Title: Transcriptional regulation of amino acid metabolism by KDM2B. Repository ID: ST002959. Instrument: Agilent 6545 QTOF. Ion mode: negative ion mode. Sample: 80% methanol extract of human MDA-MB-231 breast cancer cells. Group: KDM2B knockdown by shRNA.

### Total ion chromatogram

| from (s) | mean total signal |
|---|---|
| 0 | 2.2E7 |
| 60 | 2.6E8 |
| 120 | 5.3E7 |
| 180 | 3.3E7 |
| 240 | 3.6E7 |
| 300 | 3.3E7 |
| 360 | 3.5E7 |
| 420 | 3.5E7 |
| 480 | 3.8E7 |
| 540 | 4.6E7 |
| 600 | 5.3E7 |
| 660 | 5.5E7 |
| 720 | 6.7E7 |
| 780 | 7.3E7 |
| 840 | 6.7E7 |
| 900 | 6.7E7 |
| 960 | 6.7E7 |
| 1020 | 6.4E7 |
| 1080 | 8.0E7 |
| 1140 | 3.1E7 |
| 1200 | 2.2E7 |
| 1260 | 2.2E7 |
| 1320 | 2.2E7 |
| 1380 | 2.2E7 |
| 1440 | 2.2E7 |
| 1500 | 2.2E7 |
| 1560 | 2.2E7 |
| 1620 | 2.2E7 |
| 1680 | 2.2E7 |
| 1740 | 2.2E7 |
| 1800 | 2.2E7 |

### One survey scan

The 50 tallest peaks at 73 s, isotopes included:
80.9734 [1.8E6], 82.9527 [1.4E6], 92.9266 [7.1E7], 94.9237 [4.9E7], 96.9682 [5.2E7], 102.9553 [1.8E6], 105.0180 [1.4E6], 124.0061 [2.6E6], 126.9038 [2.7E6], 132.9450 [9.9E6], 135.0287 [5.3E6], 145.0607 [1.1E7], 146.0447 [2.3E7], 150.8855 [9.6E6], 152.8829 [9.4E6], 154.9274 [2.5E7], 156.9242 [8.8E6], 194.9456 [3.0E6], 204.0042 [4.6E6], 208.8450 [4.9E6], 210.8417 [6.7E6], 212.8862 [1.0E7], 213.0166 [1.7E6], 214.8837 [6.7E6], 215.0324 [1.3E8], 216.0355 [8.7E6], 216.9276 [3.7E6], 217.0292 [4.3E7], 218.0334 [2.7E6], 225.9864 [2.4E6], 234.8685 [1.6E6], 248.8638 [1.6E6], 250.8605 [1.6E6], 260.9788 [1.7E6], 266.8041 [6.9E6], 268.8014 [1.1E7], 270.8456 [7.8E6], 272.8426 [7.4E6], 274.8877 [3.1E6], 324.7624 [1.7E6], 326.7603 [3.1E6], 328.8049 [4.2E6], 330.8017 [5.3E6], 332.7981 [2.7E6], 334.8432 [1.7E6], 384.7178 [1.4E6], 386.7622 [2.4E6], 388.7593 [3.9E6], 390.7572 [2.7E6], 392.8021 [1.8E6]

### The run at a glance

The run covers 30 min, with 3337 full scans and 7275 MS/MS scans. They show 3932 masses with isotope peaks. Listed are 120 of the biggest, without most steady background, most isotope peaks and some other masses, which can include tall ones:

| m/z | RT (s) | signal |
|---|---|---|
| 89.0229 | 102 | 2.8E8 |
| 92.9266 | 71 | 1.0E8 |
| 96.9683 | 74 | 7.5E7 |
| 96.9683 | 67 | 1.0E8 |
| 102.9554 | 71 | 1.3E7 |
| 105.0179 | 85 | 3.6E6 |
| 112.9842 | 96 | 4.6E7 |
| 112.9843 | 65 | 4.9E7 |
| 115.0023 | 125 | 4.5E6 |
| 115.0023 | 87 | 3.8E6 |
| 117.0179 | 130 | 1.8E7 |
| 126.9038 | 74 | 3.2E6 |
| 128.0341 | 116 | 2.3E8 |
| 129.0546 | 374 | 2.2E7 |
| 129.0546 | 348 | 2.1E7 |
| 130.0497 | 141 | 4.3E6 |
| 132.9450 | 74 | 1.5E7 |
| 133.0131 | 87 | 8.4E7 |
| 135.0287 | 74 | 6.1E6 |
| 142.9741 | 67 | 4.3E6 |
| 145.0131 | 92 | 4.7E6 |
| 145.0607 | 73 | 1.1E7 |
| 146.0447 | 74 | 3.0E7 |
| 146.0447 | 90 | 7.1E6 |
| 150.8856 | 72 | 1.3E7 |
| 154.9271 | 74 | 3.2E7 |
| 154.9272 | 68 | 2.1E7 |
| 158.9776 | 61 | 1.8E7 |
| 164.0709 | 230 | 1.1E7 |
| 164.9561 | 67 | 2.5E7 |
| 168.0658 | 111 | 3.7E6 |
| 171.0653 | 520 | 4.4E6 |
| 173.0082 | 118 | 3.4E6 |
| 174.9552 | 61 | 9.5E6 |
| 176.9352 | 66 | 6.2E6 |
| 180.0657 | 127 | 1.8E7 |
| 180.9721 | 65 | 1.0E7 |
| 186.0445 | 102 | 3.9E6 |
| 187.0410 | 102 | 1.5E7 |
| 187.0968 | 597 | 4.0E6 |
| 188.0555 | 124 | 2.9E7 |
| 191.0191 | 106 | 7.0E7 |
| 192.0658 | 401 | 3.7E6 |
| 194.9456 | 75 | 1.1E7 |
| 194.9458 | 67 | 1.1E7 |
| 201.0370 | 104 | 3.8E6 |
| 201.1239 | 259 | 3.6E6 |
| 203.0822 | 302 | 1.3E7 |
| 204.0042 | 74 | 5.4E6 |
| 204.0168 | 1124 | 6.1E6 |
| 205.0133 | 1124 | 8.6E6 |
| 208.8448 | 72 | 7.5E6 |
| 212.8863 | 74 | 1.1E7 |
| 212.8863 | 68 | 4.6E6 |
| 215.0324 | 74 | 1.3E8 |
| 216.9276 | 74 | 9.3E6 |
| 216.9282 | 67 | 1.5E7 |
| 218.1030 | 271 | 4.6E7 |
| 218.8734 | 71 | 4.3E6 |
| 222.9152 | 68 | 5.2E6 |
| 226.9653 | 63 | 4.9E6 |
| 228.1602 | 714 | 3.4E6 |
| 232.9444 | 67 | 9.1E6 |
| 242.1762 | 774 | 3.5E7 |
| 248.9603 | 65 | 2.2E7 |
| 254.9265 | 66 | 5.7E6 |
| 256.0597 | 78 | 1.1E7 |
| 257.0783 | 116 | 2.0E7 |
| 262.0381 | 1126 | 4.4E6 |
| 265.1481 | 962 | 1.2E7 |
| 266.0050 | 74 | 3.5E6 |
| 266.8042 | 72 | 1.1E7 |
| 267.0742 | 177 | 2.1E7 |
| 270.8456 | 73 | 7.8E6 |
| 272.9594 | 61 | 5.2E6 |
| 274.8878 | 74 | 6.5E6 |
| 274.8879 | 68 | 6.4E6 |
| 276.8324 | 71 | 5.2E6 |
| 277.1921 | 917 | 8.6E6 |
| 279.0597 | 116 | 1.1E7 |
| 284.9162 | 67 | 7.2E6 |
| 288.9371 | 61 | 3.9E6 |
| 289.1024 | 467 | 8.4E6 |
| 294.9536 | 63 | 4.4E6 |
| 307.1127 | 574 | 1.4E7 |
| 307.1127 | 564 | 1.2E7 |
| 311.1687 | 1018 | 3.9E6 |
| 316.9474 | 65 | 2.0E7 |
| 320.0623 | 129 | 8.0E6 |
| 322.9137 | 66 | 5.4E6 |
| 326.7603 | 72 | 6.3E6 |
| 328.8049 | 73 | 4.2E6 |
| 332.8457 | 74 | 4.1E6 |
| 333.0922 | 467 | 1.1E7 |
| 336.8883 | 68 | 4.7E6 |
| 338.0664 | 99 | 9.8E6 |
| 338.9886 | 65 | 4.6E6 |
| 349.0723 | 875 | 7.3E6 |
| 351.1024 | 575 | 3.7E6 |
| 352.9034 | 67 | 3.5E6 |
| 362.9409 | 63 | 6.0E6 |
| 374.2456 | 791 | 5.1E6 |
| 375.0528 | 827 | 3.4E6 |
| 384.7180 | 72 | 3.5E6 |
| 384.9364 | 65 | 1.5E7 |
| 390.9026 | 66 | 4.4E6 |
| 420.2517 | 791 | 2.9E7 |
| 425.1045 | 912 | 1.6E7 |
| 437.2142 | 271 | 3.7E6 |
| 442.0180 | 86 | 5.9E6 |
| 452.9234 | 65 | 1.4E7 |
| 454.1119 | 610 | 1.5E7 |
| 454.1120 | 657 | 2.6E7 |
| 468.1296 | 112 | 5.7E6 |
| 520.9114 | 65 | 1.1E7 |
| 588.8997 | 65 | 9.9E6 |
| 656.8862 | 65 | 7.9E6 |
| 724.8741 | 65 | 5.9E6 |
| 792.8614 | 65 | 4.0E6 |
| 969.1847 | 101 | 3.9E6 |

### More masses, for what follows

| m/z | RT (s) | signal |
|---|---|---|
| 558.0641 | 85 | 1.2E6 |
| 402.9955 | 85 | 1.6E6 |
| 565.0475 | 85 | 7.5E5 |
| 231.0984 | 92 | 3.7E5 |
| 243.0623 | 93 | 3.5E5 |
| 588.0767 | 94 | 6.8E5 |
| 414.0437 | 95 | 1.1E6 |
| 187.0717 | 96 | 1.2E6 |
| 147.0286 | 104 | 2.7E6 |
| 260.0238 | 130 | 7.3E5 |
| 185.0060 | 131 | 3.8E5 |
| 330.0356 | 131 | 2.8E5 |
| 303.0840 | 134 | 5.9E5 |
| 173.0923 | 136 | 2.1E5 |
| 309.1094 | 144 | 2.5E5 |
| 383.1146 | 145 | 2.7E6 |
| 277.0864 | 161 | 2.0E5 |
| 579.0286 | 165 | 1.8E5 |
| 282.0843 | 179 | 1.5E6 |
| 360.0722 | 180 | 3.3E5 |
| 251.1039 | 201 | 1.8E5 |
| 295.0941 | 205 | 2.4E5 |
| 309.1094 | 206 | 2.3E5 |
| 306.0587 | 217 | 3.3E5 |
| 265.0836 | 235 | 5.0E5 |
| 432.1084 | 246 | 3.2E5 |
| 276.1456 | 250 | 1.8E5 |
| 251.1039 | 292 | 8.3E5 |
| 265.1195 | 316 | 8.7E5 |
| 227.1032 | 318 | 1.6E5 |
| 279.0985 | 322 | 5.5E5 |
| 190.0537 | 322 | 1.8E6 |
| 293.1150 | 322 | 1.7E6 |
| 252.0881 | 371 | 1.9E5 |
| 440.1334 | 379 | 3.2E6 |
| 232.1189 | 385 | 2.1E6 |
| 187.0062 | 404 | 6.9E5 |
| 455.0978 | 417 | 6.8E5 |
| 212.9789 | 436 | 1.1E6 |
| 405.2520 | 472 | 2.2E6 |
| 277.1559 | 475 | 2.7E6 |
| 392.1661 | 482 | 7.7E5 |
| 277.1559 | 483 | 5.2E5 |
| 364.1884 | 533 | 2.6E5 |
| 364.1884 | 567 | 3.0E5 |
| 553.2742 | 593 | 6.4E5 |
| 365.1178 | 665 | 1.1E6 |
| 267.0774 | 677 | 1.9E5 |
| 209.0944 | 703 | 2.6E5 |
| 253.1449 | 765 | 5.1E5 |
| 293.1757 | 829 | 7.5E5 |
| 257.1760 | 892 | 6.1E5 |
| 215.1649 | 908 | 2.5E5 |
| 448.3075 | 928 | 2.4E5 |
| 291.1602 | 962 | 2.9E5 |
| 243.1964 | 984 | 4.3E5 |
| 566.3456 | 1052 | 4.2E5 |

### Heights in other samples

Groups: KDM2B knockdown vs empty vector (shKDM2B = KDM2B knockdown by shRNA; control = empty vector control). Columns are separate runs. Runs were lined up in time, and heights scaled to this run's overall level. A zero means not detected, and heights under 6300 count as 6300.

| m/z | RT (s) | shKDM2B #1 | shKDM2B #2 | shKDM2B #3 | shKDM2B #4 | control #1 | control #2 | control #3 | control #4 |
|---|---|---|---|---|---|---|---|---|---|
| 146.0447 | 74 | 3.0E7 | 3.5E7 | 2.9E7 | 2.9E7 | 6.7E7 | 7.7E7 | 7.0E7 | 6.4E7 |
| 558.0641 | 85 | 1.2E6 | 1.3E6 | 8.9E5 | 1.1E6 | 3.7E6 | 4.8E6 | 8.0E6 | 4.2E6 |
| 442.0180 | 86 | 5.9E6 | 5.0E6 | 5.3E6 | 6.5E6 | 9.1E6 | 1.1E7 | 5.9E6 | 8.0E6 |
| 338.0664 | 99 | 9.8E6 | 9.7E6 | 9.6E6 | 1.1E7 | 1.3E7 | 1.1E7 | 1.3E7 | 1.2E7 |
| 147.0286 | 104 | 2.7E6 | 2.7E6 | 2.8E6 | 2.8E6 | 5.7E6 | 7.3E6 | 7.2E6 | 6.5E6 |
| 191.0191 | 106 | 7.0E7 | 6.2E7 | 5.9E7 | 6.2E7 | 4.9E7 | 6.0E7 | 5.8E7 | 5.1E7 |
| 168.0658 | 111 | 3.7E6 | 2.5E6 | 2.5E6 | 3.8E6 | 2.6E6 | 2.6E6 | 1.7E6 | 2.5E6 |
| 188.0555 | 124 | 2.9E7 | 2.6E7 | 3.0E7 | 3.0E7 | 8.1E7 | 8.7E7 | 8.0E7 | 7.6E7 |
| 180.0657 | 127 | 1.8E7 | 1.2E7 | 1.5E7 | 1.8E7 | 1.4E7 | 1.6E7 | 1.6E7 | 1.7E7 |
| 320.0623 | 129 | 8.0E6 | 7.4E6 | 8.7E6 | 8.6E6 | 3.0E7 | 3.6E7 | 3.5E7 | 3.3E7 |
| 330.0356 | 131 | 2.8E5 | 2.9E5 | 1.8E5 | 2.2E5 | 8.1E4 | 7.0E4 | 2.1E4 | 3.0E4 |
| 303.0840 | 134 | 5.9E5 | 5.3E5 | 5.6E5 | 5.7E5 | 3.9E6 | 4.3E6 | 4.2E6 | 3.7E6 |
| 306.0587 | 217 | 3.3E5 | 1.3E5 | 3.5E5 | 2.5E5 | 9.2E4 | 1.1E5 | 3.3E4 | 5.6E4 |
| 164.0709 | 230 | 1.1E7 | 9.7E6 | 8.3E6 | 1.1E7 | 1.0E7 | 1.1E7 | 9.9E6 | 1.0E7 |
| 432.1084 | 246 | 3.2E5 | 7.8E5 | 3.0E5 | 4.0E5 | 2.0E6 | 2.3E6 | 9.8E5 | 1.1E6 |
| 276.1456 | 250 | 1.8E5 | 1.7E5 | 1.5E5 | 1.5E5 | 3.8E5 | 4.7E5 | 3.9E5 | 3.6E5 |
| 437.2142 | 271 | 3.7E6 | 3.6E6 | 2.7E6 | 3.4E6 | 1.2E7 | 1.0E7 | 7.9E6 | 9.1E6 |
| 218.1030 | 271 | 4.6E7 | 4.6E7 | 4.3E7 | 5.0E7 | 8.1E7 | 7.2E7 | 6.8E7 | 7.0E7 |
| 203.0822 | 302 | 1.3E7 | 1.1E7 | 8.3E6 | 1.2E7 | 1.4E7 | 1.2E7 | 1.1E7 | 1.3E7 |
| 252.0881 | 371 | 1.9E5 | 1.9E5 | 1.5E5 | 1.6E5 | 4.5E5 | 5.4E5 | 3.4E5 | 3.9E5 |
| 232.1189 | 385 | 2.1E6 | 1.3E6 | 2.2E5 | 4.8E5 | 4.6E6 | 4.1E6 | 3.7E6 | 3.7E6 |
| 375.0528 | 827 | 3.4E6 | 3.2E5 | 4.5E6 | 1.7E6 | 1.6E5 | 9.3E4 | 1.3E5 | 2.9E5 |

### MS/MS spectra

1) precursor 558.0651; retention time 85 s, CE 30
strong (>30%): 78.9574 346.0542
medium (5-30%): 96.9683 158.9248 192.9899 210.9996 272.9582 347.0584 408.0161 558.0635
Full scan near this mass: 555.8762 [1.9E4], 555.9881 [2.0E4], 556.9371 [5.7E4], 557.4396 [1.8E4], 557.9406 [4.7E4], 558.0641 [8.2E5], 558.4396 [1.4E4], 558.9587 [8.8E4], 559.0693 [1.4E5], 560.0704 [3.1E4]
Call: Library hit: Adenosine 5'-diphosphoribose; C15H23N5O14P2; [M-H]-; Nc1ncnc2c1ncn2C1OC(COP(=O)(O)OP(=O)(O)OCC2OC(O)C(O)C2O)C(O)C1O. Could also be Nc1ncnc2c1ncn2C1OC(COP(=O)(O)OP(=O)(O)OCC(O)C(O)C(O)C=O)C(O)C1O. Compound class: Nucleosides, nucleotides, and analogues / Purine nucleotides.
Peak assignments: 558.0635 = precursor; 210.9996 = C5H8O7P-; 96.9683 = H2O4P-

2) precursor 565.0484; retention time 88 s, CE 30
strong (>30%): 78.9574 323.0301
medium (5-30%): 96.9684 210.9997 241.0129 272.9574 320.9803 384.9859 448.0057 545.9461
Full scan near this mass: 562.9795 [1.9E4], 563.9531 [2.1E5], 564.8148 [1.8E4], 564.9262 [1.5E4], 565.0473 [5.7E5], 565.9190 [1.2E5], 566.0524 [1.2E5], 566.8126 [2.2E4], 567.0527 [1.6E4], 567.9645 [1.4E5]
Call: Uridine diphosphate glucose, C15H24N2O17P2, [M-H]-, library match (level 2). SMILES O=c1nc(O)ccn1C1OC(COP(=O)(O)OP(=O)(O)OC2OC(CO)C(O)C(O)C2O)C(O)C1O Isomers are not excluded. Belongs to Pyrimidine nucleotides.
Peak assignments: 323.0301 = C14H12O7P-; 210.9997 = C5H8O7P-; 96.9684 = H2O4P-

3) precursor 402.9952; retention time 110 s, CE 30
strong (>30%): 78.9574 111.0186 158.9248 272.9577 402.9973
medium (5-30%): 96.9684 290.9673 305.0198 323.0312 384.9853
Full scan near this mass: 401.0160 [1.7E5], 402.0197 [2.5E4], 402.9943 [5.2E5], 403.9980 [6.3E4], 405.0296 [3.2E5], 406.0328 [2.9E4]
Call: [M-H]- of Uridine 5'-diphosphate (C9H14N2O12P2); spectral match. O=c1nc(O)ccn1C1OC(COP(=O)(O)OP(=O)(O)O)C(O)C1O. Compound class: Pyrimidine nucleotides.
Peak assignments: 272.9577 = C8H5NO6P2-•; 111.0186 = C4H3N2O2- from *n1ccc(O)nc1=O; 96.9684 = H2O4P- dihydrogen phosphate

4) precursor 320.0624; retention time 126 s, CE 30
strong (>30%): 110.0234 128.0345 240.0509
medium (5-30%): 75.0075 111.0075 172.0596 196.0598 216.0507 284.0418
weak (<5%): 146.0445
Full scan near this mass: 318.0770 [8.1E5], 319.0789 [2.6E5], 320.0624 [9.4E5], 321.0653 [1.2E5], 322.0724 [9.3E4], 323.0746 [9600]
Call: Ion C11H14NO10-, likely [M-H]- of C11H15NO10; structure open. Confidence 1.00. Likely class: Carboxylic acids and derivatives.
Candidates for C11H15NO10 [M-H]-, with the chance of each: O=C(O)CCC(NC(=O)CC(O)(CC(=O)O)C(=O)O)C(=O)O 0.47; O=C(O)CCC(NC(=O)C(O)(CC(=O)O)CC(=O)O)C(=O)O 0.30; not listed 0.23
Peak assignments: 216.0507 = C8H10NO6-; 196.0598 = C9H10NO4-; 172.0596 = C7H10NO4-; 128.0345 = C5H6NO3-; 111.0075 = C5H3O3-; 110.0234 = C5H4NO2-; 75.0075 = C2H3O3-

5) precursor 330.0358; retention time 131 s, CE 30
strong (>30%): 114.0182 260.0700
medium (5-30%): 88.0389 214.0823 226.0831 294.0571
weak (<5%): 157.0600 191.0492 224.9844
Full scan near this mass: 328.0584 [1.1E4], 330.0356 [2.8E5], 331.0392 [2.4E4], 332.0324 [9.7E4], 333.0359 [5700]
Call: Tentatively Cys-Cys-Ala, CC(NC(=O)C(CS)NC(=O)C(N)CS)C(=O)O or a related isomer (C9H17N3O4S2, [M+Cl]-). Another ion of the same compound would help confirm this. Confidence 0.59.
Peak assignments: 294.0571 = C9H16N3O4S2-; 260.0700 = C9H14N3O4S-; 226.0831 = C8H17ClNO4-; 214.0823 = C8H12N3O4-; 191.0492 = C6H11N2O3S-; 157.0600 = C6H9N2O3-; 114.0182 = C4H4NO3-; 88.0389 = C3H6NO2-

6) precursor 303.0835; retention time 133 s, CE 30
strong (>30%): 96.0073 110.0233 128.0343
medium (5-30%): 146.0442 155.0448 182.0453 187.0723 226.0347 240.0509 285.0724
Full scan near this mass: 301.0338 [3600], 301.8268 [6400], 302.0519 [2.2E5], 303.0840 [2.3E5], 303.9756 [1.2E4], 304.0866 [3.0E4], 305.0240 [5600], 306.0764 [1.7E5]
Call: Likely spaglumic acid, CC(=O)NC(CC(=O)O)C(=O)NC(CCC(=O)O)C(=O)O or a close isomer (C11H16N2O8, [M-H]-). Confidence 0.72. Likely class: Carboxylic acids and derivatives.
Peak assignments: 240.0509 = C10H10NO6-; 226.0347 = C9H8NO6-; 182.0453 = C8H8NO4-; 155.0448 = C6H7N2O3-; 146.0442 = C5H8NO4-; 128.0343 = C5H6NO3-; 110.0233 = C5H4NO2-

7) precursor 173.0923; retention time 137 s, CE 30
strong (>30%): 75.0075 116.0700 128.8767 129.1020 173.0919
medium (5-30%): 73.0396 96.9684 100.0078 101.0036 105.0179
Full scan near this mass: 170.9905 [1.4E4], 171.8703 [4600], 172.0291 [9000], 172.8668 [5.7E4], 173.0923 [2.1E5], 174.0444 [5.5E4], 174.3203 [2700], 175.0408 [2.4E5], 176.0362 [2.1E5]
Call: Tentatively Gly-Val, CC(C)C(NC(=O)CN)C(=O)O or a related isomer (C7H14N2O3, [M-H]-). Confidence 0.54. Likely class: Carboxylic acids and derivatives.
Candidates for C7H14N2O3 [M-H]-, with the chance of each: Gly-Val, CC(C)C(NC(=O)CN)C(=O)O 0.22; Glycylnorvaline, CCCC(NC(=O)CN)C(=O)O 0.07; not listed 0.71
Peak assignments: 173.0919 = precursor; 129.1020 = C6H13N2O-; 116.0700 = C5H10NO2-; 75.0075 = C2H3O3-; 73.0396 = C2H5N2O-

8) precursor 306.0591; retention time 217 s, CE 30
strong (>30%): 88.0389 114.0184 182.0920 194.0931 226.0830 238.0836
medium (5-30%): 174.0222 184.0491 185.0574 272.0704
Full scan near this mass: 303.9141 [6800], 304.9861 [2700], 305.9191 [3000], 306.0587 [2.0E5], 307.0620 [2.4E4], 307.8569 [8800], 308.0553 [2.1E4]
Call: Ion C10H16N3O4S2-, likely [M-H]- of C10H17N3O4S2; structure open. Confidence 0.73.
Peak assignments: 272.0704 = C10H14N3O4S-; 185.0574 = C10H7N3O-•; 182.0920 = C8H12N3O2-; 174.0222 = C6H8NO3S-; 114.0184 = C4H4NO3-; 88.0389 = C3H6NO2-

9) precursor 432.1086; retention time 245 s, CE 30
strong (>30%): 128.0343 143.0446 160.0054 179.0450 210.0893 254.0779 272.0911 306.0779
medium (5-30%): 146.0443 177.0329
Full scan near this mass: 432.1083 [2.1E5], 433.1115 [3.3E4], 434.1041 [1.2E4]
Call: Ion C16H22N3O9S-, likely [M-H]- of C16H23N3O9S; structure open. Confidence 0.86. Likely class: Carboxylic acids and derivatives.
Peak assignments: 306.0779 = C15H16NO4S-; 254.0779 = C12H14O6-•; 210.0893 = C6H16N3O3S-; 179.0450 = C8H7N2O3-; 160.0054 = C5H6NO3S-; 146.0443 = C5H8NO4-; 143.0446 = C5H7N2O3-; 128.0343 = C5H6NO3-

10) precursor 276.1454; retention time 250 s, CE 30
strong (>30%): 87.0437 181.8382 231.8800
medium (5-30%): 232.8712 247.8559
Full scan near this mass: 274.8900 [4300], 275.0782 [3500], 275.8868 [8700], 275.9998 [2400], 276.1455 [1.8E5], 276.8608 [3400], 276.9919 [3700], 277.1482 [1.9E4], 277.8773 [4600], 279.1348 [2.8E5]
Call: A weak lead: CAR 4:0, C11H21NO4, [M+HCOO]-. Some main peaks are unassigned, so the spectrum may be mixed.

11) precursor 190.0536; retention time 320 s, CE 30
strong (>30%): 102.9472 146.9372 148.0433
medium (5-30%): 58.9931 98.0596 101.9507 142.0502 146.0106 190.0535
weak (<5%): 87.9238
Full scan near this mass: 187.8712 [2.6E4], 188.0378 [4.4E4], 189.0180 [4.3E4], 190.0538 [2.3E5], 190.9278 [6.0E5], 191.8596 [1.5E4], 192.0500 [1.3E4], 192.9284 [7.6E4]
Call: [M-H]- of C7H13NO3S; best candidate, uncertain: N-acetyl-dl-methionine, CSCCC(NC(C)=O)C(=O)O. Some main peaks are unassigned, so the spectrum may be mixed.

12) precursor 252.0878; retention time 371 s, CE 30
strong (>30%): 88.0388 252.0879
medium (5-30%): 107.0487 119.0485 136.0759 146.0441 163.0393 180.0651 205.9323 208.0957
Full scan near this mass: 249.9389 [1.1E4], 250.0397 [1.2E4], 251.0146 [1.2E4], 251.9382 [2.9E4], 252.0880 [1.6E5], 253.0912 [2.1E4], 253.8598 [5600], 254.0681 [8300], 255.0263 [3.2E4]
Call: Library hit: N-Lactoyl-tyrosine (N-Lac-Tyr); C12H15NO5; [M-H]-; CC(O)C(O)=NC(Cc1ccc(O)cc1)C(=O)O. Class: Carboxylic acids and derivatives.
Peak assignments: 252.0879 = precursor; 208.0957 = C11H14NO3-; 180.0651 = C9H10NO3-; 163.0393 = C9H7O3- from *C(Cc1ccc(O)cc1)C(=O)O; 146.0441 = C5H8NO4- from *C(N=C(O)C(C)O)C(=O)O; 136.0759 = C8H10NO-; 119.0485 = C8H7O-; 107.0487 = C7H7O- from *Cc1ccc(O)cc1; 88.0388 = C3H6NO2-

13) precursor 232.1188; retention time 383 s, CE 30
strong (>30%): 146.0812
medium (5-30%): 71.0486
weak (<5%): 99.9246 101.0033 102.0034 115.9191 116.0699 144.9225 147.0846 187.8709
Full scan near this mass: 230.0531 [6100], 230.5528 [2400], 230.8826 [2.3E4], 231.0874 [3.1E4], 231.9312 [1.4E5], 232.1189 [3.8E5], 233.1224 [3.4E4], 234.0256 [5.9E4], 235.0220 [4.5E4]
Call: Ion C10H18NO5-, likely [M-H]- of C10H19NO5; structure open. Another ion of the same compound would help confirm this. Confidence 0.92.
Peak assignments: 146.0812 = C6H12NO3-

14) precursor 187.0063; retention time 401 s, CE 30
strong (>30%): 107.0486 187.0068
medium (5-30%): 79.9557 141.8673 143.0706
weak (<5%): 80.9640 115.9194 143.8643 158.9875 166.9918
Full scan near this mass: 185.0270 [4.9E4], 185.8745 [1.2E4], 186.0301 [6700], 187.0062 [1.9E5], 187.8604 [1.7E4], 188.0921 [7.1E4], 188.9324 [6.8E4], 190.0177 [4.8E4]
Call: [M-H]- of C7H8O4S; best candidate, uncertain: p-Cresol sulfate, Cc1ccc(OS(=O)(=O)O)cc1. A better scan would help confirm this. Confidence 0.62.
Candidates for C7H8O4S [M-H]-, with the chance of each: p-Cresol sulfate, Cc1ccc(OS(=O)(=O)O)cc1 0.62; o-cresol sulfate, Cc1ccccc1OS(=O)(=O)O 0.04; not listed 0.34
Peak assignments: 187.0068 = precursor; 107.0486 = C7H7O-; 80.9640 = HO3S-

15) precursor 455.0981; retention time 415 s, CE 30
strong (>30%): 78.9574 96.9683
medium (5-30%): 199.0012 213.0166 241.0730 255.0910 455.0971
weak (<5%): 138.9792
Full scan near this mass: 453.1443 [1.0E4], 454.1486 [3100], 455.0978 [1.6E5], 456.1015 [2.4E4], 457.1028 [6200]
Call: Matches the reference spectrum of flavin mononucleotide. Formula C17H21N4O9P, ion [M-H]-, structure Cc1cc2nc3c(=O)[nH]c(=O)nc-3n(CC(O)C(O)C(O)COP(=O)(O)O)c2cc1C. Belongs to Nucleosides, nucleotides, and analogues > Flavin nucleotides.
Peak assignments: 455.0971 = precursor; 241.0730 = C10H14N2O3P-; 138.9792 = C2H4O5P-; 96.9683 = H2O4P- dihydrogen phosphate

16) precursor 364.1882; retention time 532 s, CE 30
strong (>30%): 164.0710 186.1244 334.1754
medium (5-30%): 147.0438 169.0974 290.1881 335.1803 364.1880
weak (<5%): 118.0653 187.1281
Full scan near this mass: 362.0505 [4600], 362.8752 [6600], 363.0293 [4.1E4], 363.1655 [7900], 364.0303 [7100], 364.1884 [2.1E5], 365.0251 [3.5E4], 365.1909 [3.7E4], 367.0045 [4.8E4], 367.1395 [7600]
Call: Tentatively Leu-Ser-Phe, CC(C)CC(N)C(=O)NC(CO)C(=O)NC(Cc1ccccc1)C(=O)O or a related isomer (C18H27N3O5, [M-H]-). Confidence 0.52. Likely class: Polypeptides.
Candidates for C18H27N3O5 [M-H]-, with the chance of each: Leu-Ser-Phe, CC(C)CC(N)C(=O)NC(CO)C(=O)NC(Cc1ccccc1)C(=O)O 0.19; Ile-Ser-Phe, CCC(C)C(N)C(=O)NC(CO)C(=O)NC(Cc1ccccc1)C(=O)O 0.10; not listed 0.71
Peak assignments: 364.1880 = precursor; 334.1754 = C17H24N3O4-; 169.0974 = C8H13N2O2-; 164.0710 = C9H10NO2-; 147.0438 = C9H7O2-

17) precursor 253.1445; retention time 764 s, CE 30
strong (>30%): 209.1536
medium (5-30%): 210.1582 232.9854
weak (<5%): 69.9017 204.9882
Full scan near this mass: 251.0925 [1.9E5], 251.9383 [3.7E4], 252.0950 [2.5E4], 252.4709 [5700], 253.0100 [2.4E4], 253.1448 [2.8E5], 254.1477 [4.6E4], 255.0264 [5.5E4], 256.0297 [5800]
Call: [M-H]- of C14H22O4; best candidate, uncertain: C=C1C(=O)OC(CCCCCCCC)C1C(=O)O. Confidence 0.67.
Candidates for C14H22O4 [M-H]-, with the chance of each: C=C1C(=O)OC(CCCCCCCC)C1C(=O)O 0.67; 4-octyl-3,3a,4,6a-tetrahydrofuro[2,3-c]furan-2,6-dione, CCCCCCCCC1OC(=O)C2OC(=O)CC12 0.03; not listed 0.30
Peak assignments: 209.1536 = C13H21O2-

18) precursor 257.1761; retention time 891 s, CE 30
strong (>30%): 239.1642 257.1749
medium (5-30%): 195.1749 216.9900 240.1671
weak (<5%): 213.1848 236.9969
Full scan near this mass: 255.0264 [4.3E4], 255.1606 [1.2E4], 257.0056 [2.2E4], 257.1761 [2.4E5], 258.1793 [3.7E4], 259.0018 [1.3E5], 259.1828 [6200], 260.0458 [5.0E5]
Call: Tentatively Tetradecanedioic acid, O=C(O)CCCCCCCCCCCCC(=O)O or a related isomer (C14H26O4, [M-H]-). Confidence 0.65. Likely class: Fatty Acyls.
Peak assignments: 257.1749 = precursor; 239.1642 = C14H23O3-; 195.1749 = C13H23O-

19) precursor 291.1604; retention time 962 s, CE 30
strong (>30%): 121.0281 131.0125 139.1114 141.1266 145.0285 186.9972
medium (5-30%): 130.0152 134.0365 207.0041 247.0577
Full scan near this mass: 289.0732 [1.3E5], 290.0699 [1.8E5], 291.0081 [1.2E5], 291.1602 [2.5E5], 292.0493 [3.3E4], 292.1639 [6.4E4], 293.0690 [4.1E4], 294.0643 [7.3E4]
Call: Tentatively monoisononyl phthalate, CC(C)CCCCCCOC(=O)c1ccccc1C(=O)O or a related isomer (C17H24O4, [M-H]-). Confidence 0.52. Likely class: Benzene and substituted derivatives.
Candidates for C17H24O4 [M-H]-, with the chance of each: monoisononyl phthalate, CC(C)CCCCCCOC(=O)c1ccccc1C(=O)O 0.23; 2-nonoxycarbonylbenzoic acid, CCCCCCCCCOC(=O)c1ccccc1C(=O)O 0.17; not listed 0.60
Peak assignments: 145.0285 = C9H5O2-; 141.1266 = C9H17O-; 139.1114 = C9H15O-; 134.0365 = C8H6O2-•; 121.0281 = C7H5O2-

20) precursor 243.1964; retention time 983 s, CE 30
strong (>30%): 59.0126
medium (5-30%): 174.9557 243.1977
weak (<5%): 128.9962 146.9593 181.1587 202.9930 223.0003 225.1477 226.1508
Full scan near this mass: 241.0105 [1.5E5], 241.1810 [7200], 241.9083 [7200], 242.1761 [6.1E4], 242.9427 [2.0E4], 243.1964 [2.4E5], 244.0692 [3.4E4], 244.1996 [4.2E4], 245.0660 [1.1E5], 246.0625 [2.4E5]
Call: Tentatively hydroxytetradecanoate, CCCCCCCCCCCC(O)CC(=O)O or a related isomer (C14H28O3, [M-H]-). Confidence 0.66. Likely class: Fatty Acyls.
Peak assignments: 59.0126 = C2H3O2-

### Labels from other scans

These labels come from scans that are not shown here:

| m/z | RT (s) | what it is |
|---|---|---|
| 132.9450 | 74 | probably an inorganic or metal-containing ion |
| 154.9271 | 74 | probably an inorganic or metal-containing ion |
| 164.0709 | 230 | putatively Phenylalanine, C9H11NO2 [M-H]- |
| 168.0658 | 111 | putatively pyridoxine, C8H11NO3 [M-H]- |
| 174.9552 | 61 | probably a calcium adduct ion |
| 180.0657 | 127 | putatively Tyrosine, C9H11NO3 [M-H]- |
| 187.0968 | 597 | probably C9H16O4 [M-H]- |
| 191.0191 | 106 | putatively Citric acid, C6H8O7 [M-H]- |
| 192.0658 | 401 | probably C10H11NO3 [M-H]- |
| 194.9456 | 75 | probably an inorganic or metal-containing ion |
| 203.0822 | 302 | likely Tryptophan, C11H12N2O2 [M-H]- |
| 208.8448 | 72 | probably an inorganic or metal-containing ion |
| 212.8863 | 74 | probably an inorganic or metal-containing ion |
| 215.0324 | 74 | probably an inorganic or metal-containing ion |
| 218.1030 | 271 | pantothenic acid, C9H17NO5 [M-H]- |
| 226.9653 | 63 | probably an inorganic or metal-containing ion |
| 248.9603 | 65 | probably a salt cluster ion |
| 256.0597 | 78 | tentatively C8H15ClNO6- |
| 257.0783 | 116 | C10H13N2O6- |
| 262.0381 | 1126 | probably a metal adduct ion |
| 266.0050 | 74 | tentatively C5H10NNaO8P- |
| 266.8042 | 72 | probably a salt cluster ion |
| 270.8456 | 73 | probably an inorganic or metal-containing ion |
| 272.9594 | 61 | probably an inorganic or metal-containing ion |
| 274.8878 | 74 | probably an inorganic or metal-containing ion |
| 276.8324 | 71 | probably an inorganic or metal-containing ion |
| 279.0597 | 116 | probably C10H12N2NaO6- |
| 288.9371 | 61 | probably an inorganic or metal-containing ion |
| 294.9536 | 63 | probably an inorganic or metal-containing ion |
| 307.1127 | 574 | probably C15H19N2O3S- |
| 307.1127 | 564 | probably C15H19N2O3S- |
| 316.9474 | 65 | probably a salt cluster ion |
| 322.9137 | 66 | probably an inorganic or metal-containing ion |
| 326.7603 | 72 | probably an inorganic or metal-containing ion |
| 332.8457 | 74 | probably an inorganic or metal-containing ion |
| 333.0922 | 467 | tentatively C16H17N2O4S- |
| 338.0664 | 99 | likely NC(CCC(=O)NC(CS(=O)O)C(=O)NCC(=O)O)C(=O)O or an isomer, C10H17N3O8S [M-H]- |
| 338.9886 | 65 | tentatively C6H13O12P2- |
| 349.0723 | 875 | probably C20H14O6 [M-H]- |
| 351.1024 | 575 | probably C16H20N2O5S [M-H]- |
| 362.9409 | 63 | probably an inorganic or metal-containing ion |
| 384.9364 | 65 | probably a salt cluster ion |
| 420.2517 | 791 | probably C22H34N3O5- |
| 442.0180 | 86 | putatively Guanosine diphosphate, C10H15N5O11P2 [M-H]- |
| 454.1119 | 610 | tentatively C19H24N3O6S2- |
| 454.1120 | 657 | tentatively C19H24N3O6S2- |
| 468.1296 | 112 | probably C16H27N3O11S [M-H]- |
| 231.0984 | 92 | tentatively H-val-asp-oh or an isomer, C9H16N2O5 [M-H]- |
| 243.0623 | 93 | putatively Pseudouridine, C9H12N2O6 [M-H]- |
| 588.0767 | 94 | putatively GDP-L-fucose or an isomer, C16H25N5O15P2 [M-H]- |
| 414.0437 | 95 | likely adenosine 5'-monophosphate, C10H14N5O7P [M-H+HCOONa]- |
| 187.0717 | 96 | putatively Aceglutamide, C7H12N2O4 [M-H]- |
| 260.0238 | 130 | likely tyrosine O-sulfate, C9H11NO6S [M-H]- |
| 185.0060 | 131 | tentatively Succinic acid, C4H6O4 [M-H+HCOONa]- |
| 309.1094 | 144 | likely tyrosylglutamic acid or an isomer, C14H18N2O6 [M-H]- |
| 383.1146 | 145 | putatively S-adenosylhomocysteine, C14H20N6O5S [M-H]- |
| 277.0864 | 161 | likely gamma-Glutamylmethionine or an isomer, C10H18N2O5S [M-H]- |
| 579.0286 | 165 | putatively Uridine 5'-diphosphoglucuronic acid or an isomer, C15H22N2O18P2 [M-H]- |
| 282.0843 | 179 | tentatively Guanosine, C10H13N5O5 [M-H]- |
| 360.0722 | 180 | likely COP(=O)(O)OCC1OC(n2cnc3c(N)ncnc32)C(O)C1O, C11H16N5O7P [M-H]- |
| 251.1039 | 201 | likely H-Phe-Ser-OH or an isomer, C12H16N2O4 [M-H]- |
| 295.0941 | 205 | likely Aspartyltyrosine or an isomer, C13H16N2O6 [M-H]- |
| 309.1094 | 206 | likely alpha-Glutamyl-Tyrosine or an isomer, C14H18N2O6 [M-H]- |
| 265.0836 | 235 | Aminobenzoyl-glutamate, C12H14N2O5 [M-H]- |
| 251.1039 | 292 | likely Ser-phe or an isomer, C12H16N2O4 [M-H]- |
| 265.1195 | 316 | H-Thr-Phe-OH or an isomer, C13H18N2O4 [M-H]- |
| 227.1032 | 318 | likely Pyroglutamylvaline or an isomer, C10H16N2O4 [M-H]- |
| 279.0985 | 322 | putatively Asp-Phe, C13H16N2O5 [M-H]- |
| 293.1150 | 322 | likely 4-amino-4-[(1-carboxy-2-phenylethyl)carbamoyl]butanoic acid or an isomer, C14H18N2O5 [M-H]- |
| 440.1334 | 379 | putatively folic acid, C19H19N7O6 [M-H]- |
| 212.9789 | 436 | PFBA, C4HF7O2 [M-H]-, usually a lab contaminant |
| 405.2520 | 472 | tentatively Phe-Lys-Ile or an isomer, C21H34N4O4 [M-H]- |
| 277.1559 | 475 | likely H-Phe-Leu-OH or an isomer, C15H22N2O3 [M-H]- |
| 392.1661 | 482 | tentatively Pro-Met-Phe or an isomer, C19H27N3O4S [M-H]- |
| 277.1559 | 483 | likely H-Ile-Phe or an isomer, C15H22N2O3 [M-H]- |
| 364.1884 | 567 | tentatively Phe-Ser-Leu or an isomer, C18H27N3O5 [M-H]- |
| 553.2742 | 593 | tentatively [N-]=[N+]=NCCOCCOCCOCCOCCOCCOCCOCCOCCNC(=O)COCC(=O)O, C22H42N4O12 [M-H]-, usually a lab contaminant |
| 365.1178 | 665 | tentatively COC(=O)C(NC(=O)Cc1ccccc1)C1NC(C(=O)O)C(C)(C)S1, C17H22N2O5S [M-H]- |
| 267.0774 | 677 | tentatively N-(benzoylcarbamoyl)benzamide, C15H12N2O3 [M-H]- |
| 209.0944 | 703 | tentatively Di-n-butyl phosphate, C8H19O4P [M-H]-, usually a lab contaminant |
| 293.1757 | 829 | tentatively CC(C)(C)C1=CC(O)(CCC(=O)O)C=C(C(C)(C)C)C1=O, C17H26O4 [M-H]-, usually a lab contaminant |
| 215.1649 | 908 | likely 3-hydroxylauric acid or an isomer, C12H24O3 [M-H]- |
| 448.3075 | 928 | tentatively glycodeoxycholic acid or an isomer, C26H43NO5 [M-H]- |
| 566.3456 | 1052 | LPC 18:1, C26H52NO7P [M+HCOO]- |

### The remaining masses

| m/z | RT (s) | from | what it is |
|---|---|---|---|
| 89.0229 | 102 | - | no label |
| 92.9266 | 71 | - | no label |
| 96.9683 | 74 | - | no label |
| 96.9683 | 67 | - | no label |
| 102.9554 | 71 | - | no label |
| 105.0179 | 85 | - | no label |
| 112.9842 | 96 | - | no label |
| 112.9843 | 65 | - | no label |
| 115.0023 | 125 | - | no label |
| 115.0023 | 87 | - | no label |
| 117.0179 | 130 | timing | probably [M-H]- of the molecule that gives 185.0060 (tentatively Succinic acid) |
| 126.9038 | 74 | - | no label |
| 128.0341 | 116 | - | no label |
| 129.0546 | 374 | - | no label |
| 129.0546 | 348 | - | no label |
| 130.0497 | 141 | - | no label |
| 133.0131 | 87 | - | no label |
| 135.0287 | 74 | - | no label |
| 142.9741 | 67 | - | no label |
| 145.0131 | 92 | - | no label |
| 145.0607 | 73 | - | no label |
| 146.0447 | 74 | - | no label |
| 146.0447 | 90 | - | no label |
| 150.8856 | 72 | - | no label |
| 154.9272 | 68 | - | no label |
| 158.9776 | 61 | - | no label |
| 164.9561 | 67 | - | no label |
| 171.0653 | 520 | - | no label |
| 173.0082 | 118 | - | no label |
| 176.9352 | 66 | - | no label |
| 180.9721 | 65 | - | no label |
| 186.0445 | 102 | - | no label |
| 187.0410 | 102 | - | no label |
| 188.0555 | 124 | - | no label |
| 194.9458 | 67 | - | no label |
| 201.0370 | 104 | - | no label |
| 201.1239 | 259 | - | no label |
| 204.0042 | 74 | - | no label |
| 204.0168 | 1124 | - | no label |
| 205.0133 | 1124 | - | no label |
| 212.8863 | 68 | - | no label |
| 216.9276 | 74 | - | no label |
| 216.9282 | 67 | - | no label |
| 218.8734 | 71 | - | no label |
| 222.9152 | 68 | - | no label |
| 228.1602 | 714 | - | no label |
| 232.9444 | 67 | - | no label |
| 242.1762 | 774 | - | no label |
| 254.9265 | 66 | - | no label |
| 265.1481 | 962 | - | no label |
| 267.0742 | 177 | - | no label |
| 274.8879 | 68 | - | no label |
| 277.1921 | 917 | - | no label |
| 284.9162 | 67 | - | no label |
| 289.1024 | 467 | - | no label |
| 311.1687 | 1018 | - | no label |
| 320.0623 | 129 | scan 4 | probably C11H15NO10 [M-H]- |
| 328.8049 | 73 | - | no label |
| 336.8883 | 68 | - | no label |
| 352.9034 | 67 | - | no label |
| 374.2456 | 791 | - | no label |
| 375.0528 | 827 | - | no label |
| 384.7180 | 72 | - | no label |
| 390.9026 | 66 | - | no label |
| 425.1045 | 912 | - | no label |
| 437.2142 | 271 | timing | probably [2M-H]- of the molecule that gives 218.1030 (pantothenic acid) |
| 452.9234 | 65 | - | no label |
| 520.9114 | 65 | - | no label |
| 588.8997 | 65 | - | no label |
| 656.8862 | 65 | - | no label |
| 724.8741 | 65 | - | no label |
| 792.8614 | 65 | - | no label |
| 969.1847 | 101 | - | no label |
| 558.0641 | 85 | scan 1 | putatively Adenosine 5'-diphosphoribose or an isomer, C15H23N5O14P2 [M-H]- |
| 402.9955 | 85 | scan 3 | putatively Uridine 5'-diphosphate, C9H14N2O12P2 [M-H]- |
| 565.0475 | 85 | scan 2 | putatively Uridine diphosphate glucose or an isomer, C15H24N2O17P2 [M-H]- |
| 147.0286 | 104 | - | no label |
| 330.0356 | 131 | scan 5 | tentatively Cys-Cys-Ala or an isomer, C9H17N3O4S2 [M+Cl]- |
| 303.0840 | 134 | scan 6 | likely spaglumic acid or an isomer, C11H16N2O8 [M-H]- |
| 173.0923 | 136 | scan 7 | tentatively Gly-Val or an isomer, C7H14N2O3 [M-H]- |
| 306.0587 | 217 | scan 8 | probably C10H17N3O4S2 [M-H]- |
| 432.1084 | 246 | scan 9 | probably C16H23N3O9S [M-H]- |
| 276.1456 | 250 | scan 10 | tentatively CAR 4:0, C11H21NO4 [M+HCOO]- (the spectrum may be mixed) |
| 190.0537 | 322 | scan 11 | tentatively N-acetyl-dl-methionine, C7H13NO3S [M-H]- (the spectrum may be mixed) |
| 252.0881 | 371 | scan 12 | putatively N-Lactoyl-tyrosine (N-Lac-Tyr), C12H15NO5 [M-H]- |
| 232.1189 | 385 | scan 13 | probably C10H19NO5 [M-H]- |
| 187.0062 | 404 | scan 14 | tentatively p-Cresol sulfate, C7H8O4S [M-H]- |
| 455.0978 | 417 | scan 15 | putatively flavin mononucleotide, C17H21N4O9P [M-H]- |
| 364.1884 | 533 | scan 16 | tentatively Leu-Ser-Phe or an isomer, C18H27N3O5 [M-H]- |
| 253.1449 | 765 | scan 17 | tentatively C=C1C(=O)OC(CCCCCCCC)C1C(=O)O, C14H22O4 [M-H]- |
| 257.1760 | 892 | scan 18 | tentatively Tetradecanedioic acid or an isomer, C14H26O4 [M-H]- |
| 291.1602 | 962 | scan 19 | tentatively monoisononyl phthalate or an isomer, C17H24O4 [M-H]-, usually a lab contaminant |
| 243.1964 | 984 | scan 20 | tentatively hydroxytetradecanoate or an isomer, C14H28O3 [M-H]- |

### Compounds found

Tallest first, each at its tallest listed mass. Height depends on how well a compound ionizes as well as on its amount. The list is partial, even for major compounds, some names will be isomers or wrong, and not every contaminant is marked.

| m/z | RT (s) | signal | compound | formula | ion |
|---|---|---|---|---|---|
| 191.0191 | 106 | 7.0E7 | putatively Citric acid | C6H8O7 | [M-H]- |
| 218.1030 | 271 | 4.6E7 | pantothenic acid | C9H17NO5 | [M-H]- |
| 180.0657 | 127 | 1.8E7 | putatively Tyrosine | C9H11NO3 | [M-H]- |
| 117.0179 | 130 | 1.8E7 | tentatively Succinic acid | C4H6O4 | probably [M-H]- |
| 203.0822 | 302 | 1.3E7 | likely Tryptophan | C11H12N2O2 | [M-H]- |
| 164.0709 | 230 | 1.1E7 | putatively Phenylalanine | C9H11NO2 | [M-H]- |
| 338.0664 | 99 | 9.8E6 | likely NC(CCC(=O)NC(CS(=O)O)C(=O)NCC(=O)O)C(=O)O or an isomer | C10H17N3O8S | [M-H]- |
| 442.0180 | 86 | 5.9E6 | putatively Guanosine diphosphate | C10H15N5O11P2 | [M-H]- |
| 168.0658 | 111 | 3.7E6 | putatively pyridoxine | C8H11NO3 | [M-H]- |
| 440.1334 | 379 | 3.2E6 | putatively folic acid | C19H19N7O6 | [M-H]- |
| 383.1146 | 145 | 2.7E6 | putatively S-adenosylhomocysteine | C14H20N6O5S | [M-H]- |
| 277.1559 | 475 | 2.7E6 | likely H-Phe-Leu-OH or an isomer | C15H22N2O3 | [M-H]- |
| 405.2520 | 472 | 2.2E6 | tentatively Phe-Lys-Ile or an isomer | C21H34N4O4 | [M-H]- |
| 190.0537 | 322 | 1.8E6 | tentatively N-acetyl-dl-methionine (the spectrum may be mixed) | C7H13NO3S | [M-H]- |
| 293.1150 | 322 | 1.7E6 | likely 4-amino-4-[(1-carboxy-2-phenylethyl)carbamoyl]butanoic acid or an isomer | C14H18N2O5 | [M-H]- |
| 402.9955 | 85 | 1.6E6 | putatively Uridine 5'-diphosphate | C9H14N2O12P2 | [M-H]- |
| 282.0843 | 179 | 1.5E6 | tentatively Guanosine | C10H13N5O5 | [M-H]- |
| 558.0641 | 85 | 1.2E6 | putatively Adenosine 5'-diphosphoribose or an isomer | C15H23N5O14P2 | [M-H]- |
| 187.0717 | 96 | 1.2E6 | putatively Aceglutamide | C7H12N2O4 | [M-H]- |
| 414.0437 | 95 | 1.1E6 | likely adenosine 5'-monophosphate | C10H14N5O7P | [M-H+HCOONa]- |
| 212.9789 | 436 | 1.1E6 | PFBA, usually a lab contaminant | C4HF7O2 | [M-H]- |
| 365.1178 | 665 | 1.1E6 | tentatively COC(=O)C(NC(=O)Cc1ccccc1)C1NC(C(=O)O)C(C)(C)S1 | C17H22N2O5S | [M-H]- |
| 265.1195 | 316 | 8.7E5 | H-Thr-Phe-OH or an isomer | C13H18N2O4 | [M-H]- |
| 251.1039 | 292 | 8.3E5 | likely Ser-phe or an isomer | C12H16N2O4 | [M-H]- |
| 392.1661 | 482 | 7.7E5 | tentatively Pro-Met-Phe or an isomer | C19H27N3O4S | [M-H]- |
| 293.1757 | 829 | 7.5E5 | tentatively CC(C)(C)C1=CC(O)(CCC(=O)O)C=C(C(C)(C)C)C1=O, usually a lab contaminant | C17H26O4 | [M-H]- |
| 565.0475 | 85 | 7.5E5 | putatively Uridine diphosphate glucose or an isomer | C15H24N2O17P2 | [M-H]- |
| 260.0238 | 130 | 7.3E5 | likely tyrosine O-sulfate | C9H11NO6S | [M-H]- |
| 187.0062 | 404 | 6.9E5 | tentatively p-Cresol sulfate | C7H8O4S | [M-H]- |
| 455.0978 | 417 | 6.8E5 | putatively flavin mononucleotide | C17H21N4O9P | [M-H]- |
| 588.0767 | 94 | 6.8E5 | putatively GDP-L-fucose or an isomer | C16H25N5O15P2 | [M-H]- |
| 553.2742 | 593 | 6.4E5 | tentatively [N-]=[N+]=NCCOCCOCCOCCOCCOCCOCCOCCOCCNC(=O)COCC(=O)O, usually a lab contaminant | C22H42N4O12 | [M-H]- |
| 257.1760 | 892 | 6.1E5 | tentatively Tetradecanedioic acid or an isomer | C14H26O4 | [M-H]- |
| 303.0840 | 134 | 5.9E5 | likely spaglumic acid or an isomer | C11H16N2O8 | [M-H]- |
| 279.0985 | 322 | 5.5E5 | putatively Asp-Phe | C13H16N2O5 | [M-H]- |
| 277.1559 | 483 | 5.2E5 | likely H-Ile-Phe or an isomer | C15H22N2O3 | [M-H]- |
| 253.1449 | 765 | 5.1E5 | tentatively C=C1C(=O)OC(CCCCCCCC)C1C(=O)O | C14H22O4 | [M-H]- |
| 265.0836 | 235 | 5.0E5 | Aminobenzoyl-glutamate | C12H14N2O5 | [M-H]- |
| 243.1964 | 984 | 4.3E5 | tentatively hydroxytetradecanoate or an isomer | C14H28O3 | [M-H]- |
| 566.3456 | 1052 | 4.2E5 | LPC 18:1 | C26H52NO7P | [M+HCOO]- |
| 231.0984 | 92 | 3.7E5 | tentatively H-val-asp-oh or an isomer | C9H16N2O5 | [M-H]- |
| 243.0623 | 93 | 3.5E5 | putatively Pseudouridine | C9H12N2O6 | [M-H]- |
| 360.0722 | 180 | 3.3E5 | likely COP(=O)(O)OCC1OC(n2cnc3c(N)ncnc32)C(O)C1O | C11H16N5O7P | [M-H]- |
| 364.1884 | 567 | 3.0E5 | tentatively Phe-Ser-Leu or an isomer | C18H27N3O5 | [M-H]- |
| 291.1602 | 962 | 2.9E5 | tentatively monoisononyl phthalate or an isomer, usually a lab contaminant | C17H24O4 | [M-H]- |
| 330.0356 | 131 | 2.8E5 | tentatively Cys-Cys-Ala or an isomer | C9H17N3O4S2 | [M+Cl]- |
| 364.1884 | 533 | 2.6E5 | tentatively Leu-Ser-Phe or an isomer | C18H27N3O5 | [M-H]- |
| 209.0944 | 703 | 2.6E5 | tentatively Di-n-butyl phosphate, usually a lab contaminant | C8H19O4P | [M-H]- |
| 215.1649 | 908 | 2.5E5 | likely 3-hydroxylauric acid or an isomer | C12H24O3 | [M-H]- |
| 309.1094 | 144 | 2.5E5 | likely tyrosylglutamic acid or an isomer | C14H18N2O6 | [M-H]- |
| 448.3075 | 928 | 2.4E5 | tentatively glycodeoxycholic acid or an isomer | C26H43NO5 | [M-H]- |
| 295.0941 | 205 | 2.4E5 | likely Aspartyltyrosine or an isomer | C13H16N2O6 | [M-H]- |
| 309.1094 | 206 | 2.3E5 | likely alpha-Glutamyl-Tyrosine or an isomer | C14H18N2O6 | [M-H]- |
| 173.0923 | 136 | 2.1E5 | tentatively Gly-Val or an isomer | C7H14N2O3 | [M-H]- |
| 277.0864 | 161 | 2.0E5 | likely gamma-Glutamylmethionine or an isomer | C10H18N2O5S | [M-H]- |
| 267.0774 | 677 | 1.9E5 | tentatively N-(benzoylcarbamoyl)benzamide | C15H12N2O3 | [M-H]- |
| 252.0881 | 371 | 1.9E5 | putatively N-Lactoyl-tyrosine (N-Lac-Tyr) | C12H15NO5 | [M-H]- |
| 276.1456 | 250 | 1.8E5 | tentatively CAR 4:0 (the spectrum may be mixed) | C11H21NO4 | [M+HCOO]- |
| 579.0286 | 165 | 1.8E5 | putatively Uridine 5'-diphosphoglucuronic acid or an isomer | C15H22N2O18P2 | [M-H]- |
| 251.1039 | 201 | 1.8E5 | likely H-Phe-Ser-OH or an isomer | C12H16N2O4 | [M-H]- |
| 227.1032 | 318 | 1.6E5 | likely Pyroglutamylvaline or an isomer | C10H16N2O4 | [M-H]- |

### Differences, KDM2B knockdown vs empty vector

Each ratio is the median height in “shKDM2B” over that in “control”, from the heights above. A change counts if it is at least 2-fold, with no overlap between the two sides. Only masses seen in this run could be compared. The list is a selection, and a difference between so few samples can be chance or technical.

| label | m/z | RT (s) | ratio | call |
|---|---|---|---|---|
| no label | 375.0528 | 827 | 18 | up in shKDM2B |
| tentatively Cys-Cys-Ala or an isomer, C9H17N3O4S2 [M+Cl]- | 330.0356 | 131 | 5 | up in shKDM2B |
| probably C10H17N3O4S2 [M-H]- | 306.0587 | 217 | 3.9 | up in shKDM2B |
| putatively pyridoxine, C8H11NO3 [M-H]- | 168.0658 | 111 | 1.2 | no clear difference |
| putatively Citric acid, C6H8O7 [M-H]- | 191.0191 | 106 | 1.1 | no clear difference |
| putatively Phenylalanine, C9H11NO2 [M-H]- | 164.0709 | 230 | 1 | no clear difference |
| putatively Tyrosine, C9H11NO3 [M-H]- | 180.0657 | 127 | 1 | no clear difference |
| likely Tryptophan, C11H12N2O2 [M-H]- | 203.0822 | 302 | 0.92 | no clear difference |
| likely NC(CCC(=O)NC(CS(=O)O)C(=O)NCC(=O)O)C(=O)O or an isomer, C10H17N3O8S [M-H]- | 338.0664 | 99 | 0.78 | no clear difference |
| putatively Guanosine diphosphate, C10H15N5O11P2 [M-H]- | 442.0180 | 86 | 0.65 | no clear difference |
| pantothenic acid, C9H17NO5 [M-H]- | 218.1030 | 271 | 0.65 | no clear difference |
| no label | 146.0447 | 74 | 0.43 | down in shKDM2B |
| putatively N-Lactoyl-tyrosine (N-Lac-Tyr), C12H15NO5 [M-H]- | 252.0881 | 371 | 0.42 | down in shKDM2B |
| tentatively CAR 4:0, C11H21NO4 [M+HCOO]- (the spectrum may be mixed) | 276.1456 | 250 | 0.42 | down in shKDM2B |
| no label | 147.0286 | 104 | 0.4 | down in shKDM2B |
| probably [2M-H]- of the molecule that gives 218.1030 (pantothenic acid) | 437.2142 | 271 | 0.37 | down in shKDM2B |
| no label | 188.0555 | 124 | 0.37 | down in shKDM2B |
| putatively Adenosine 5'-diphosphoribose or an isomer, C15H23N5O14P2 [M-H]- | 558.0641 | 85 | 0.26 | down in shKDM2B |
| probably C11H15NO10 [M-H]- | 320.0623 | 129 | 0.24 | down in shKDM2B |
| probably C16H23N3O9S [M-H]- | 432.1084 | 246 | 0.23 | down in shKDM2B |
| probably C10H19NO5 [M-H]- | 232.1189 | 385 | 0.23 | down in shKDM2B |
| likely spaglumic acid or an isomer, C11H16N2O8 [M-H]- | 303.0840 | 134 | 0.14 | down in shKDM2B |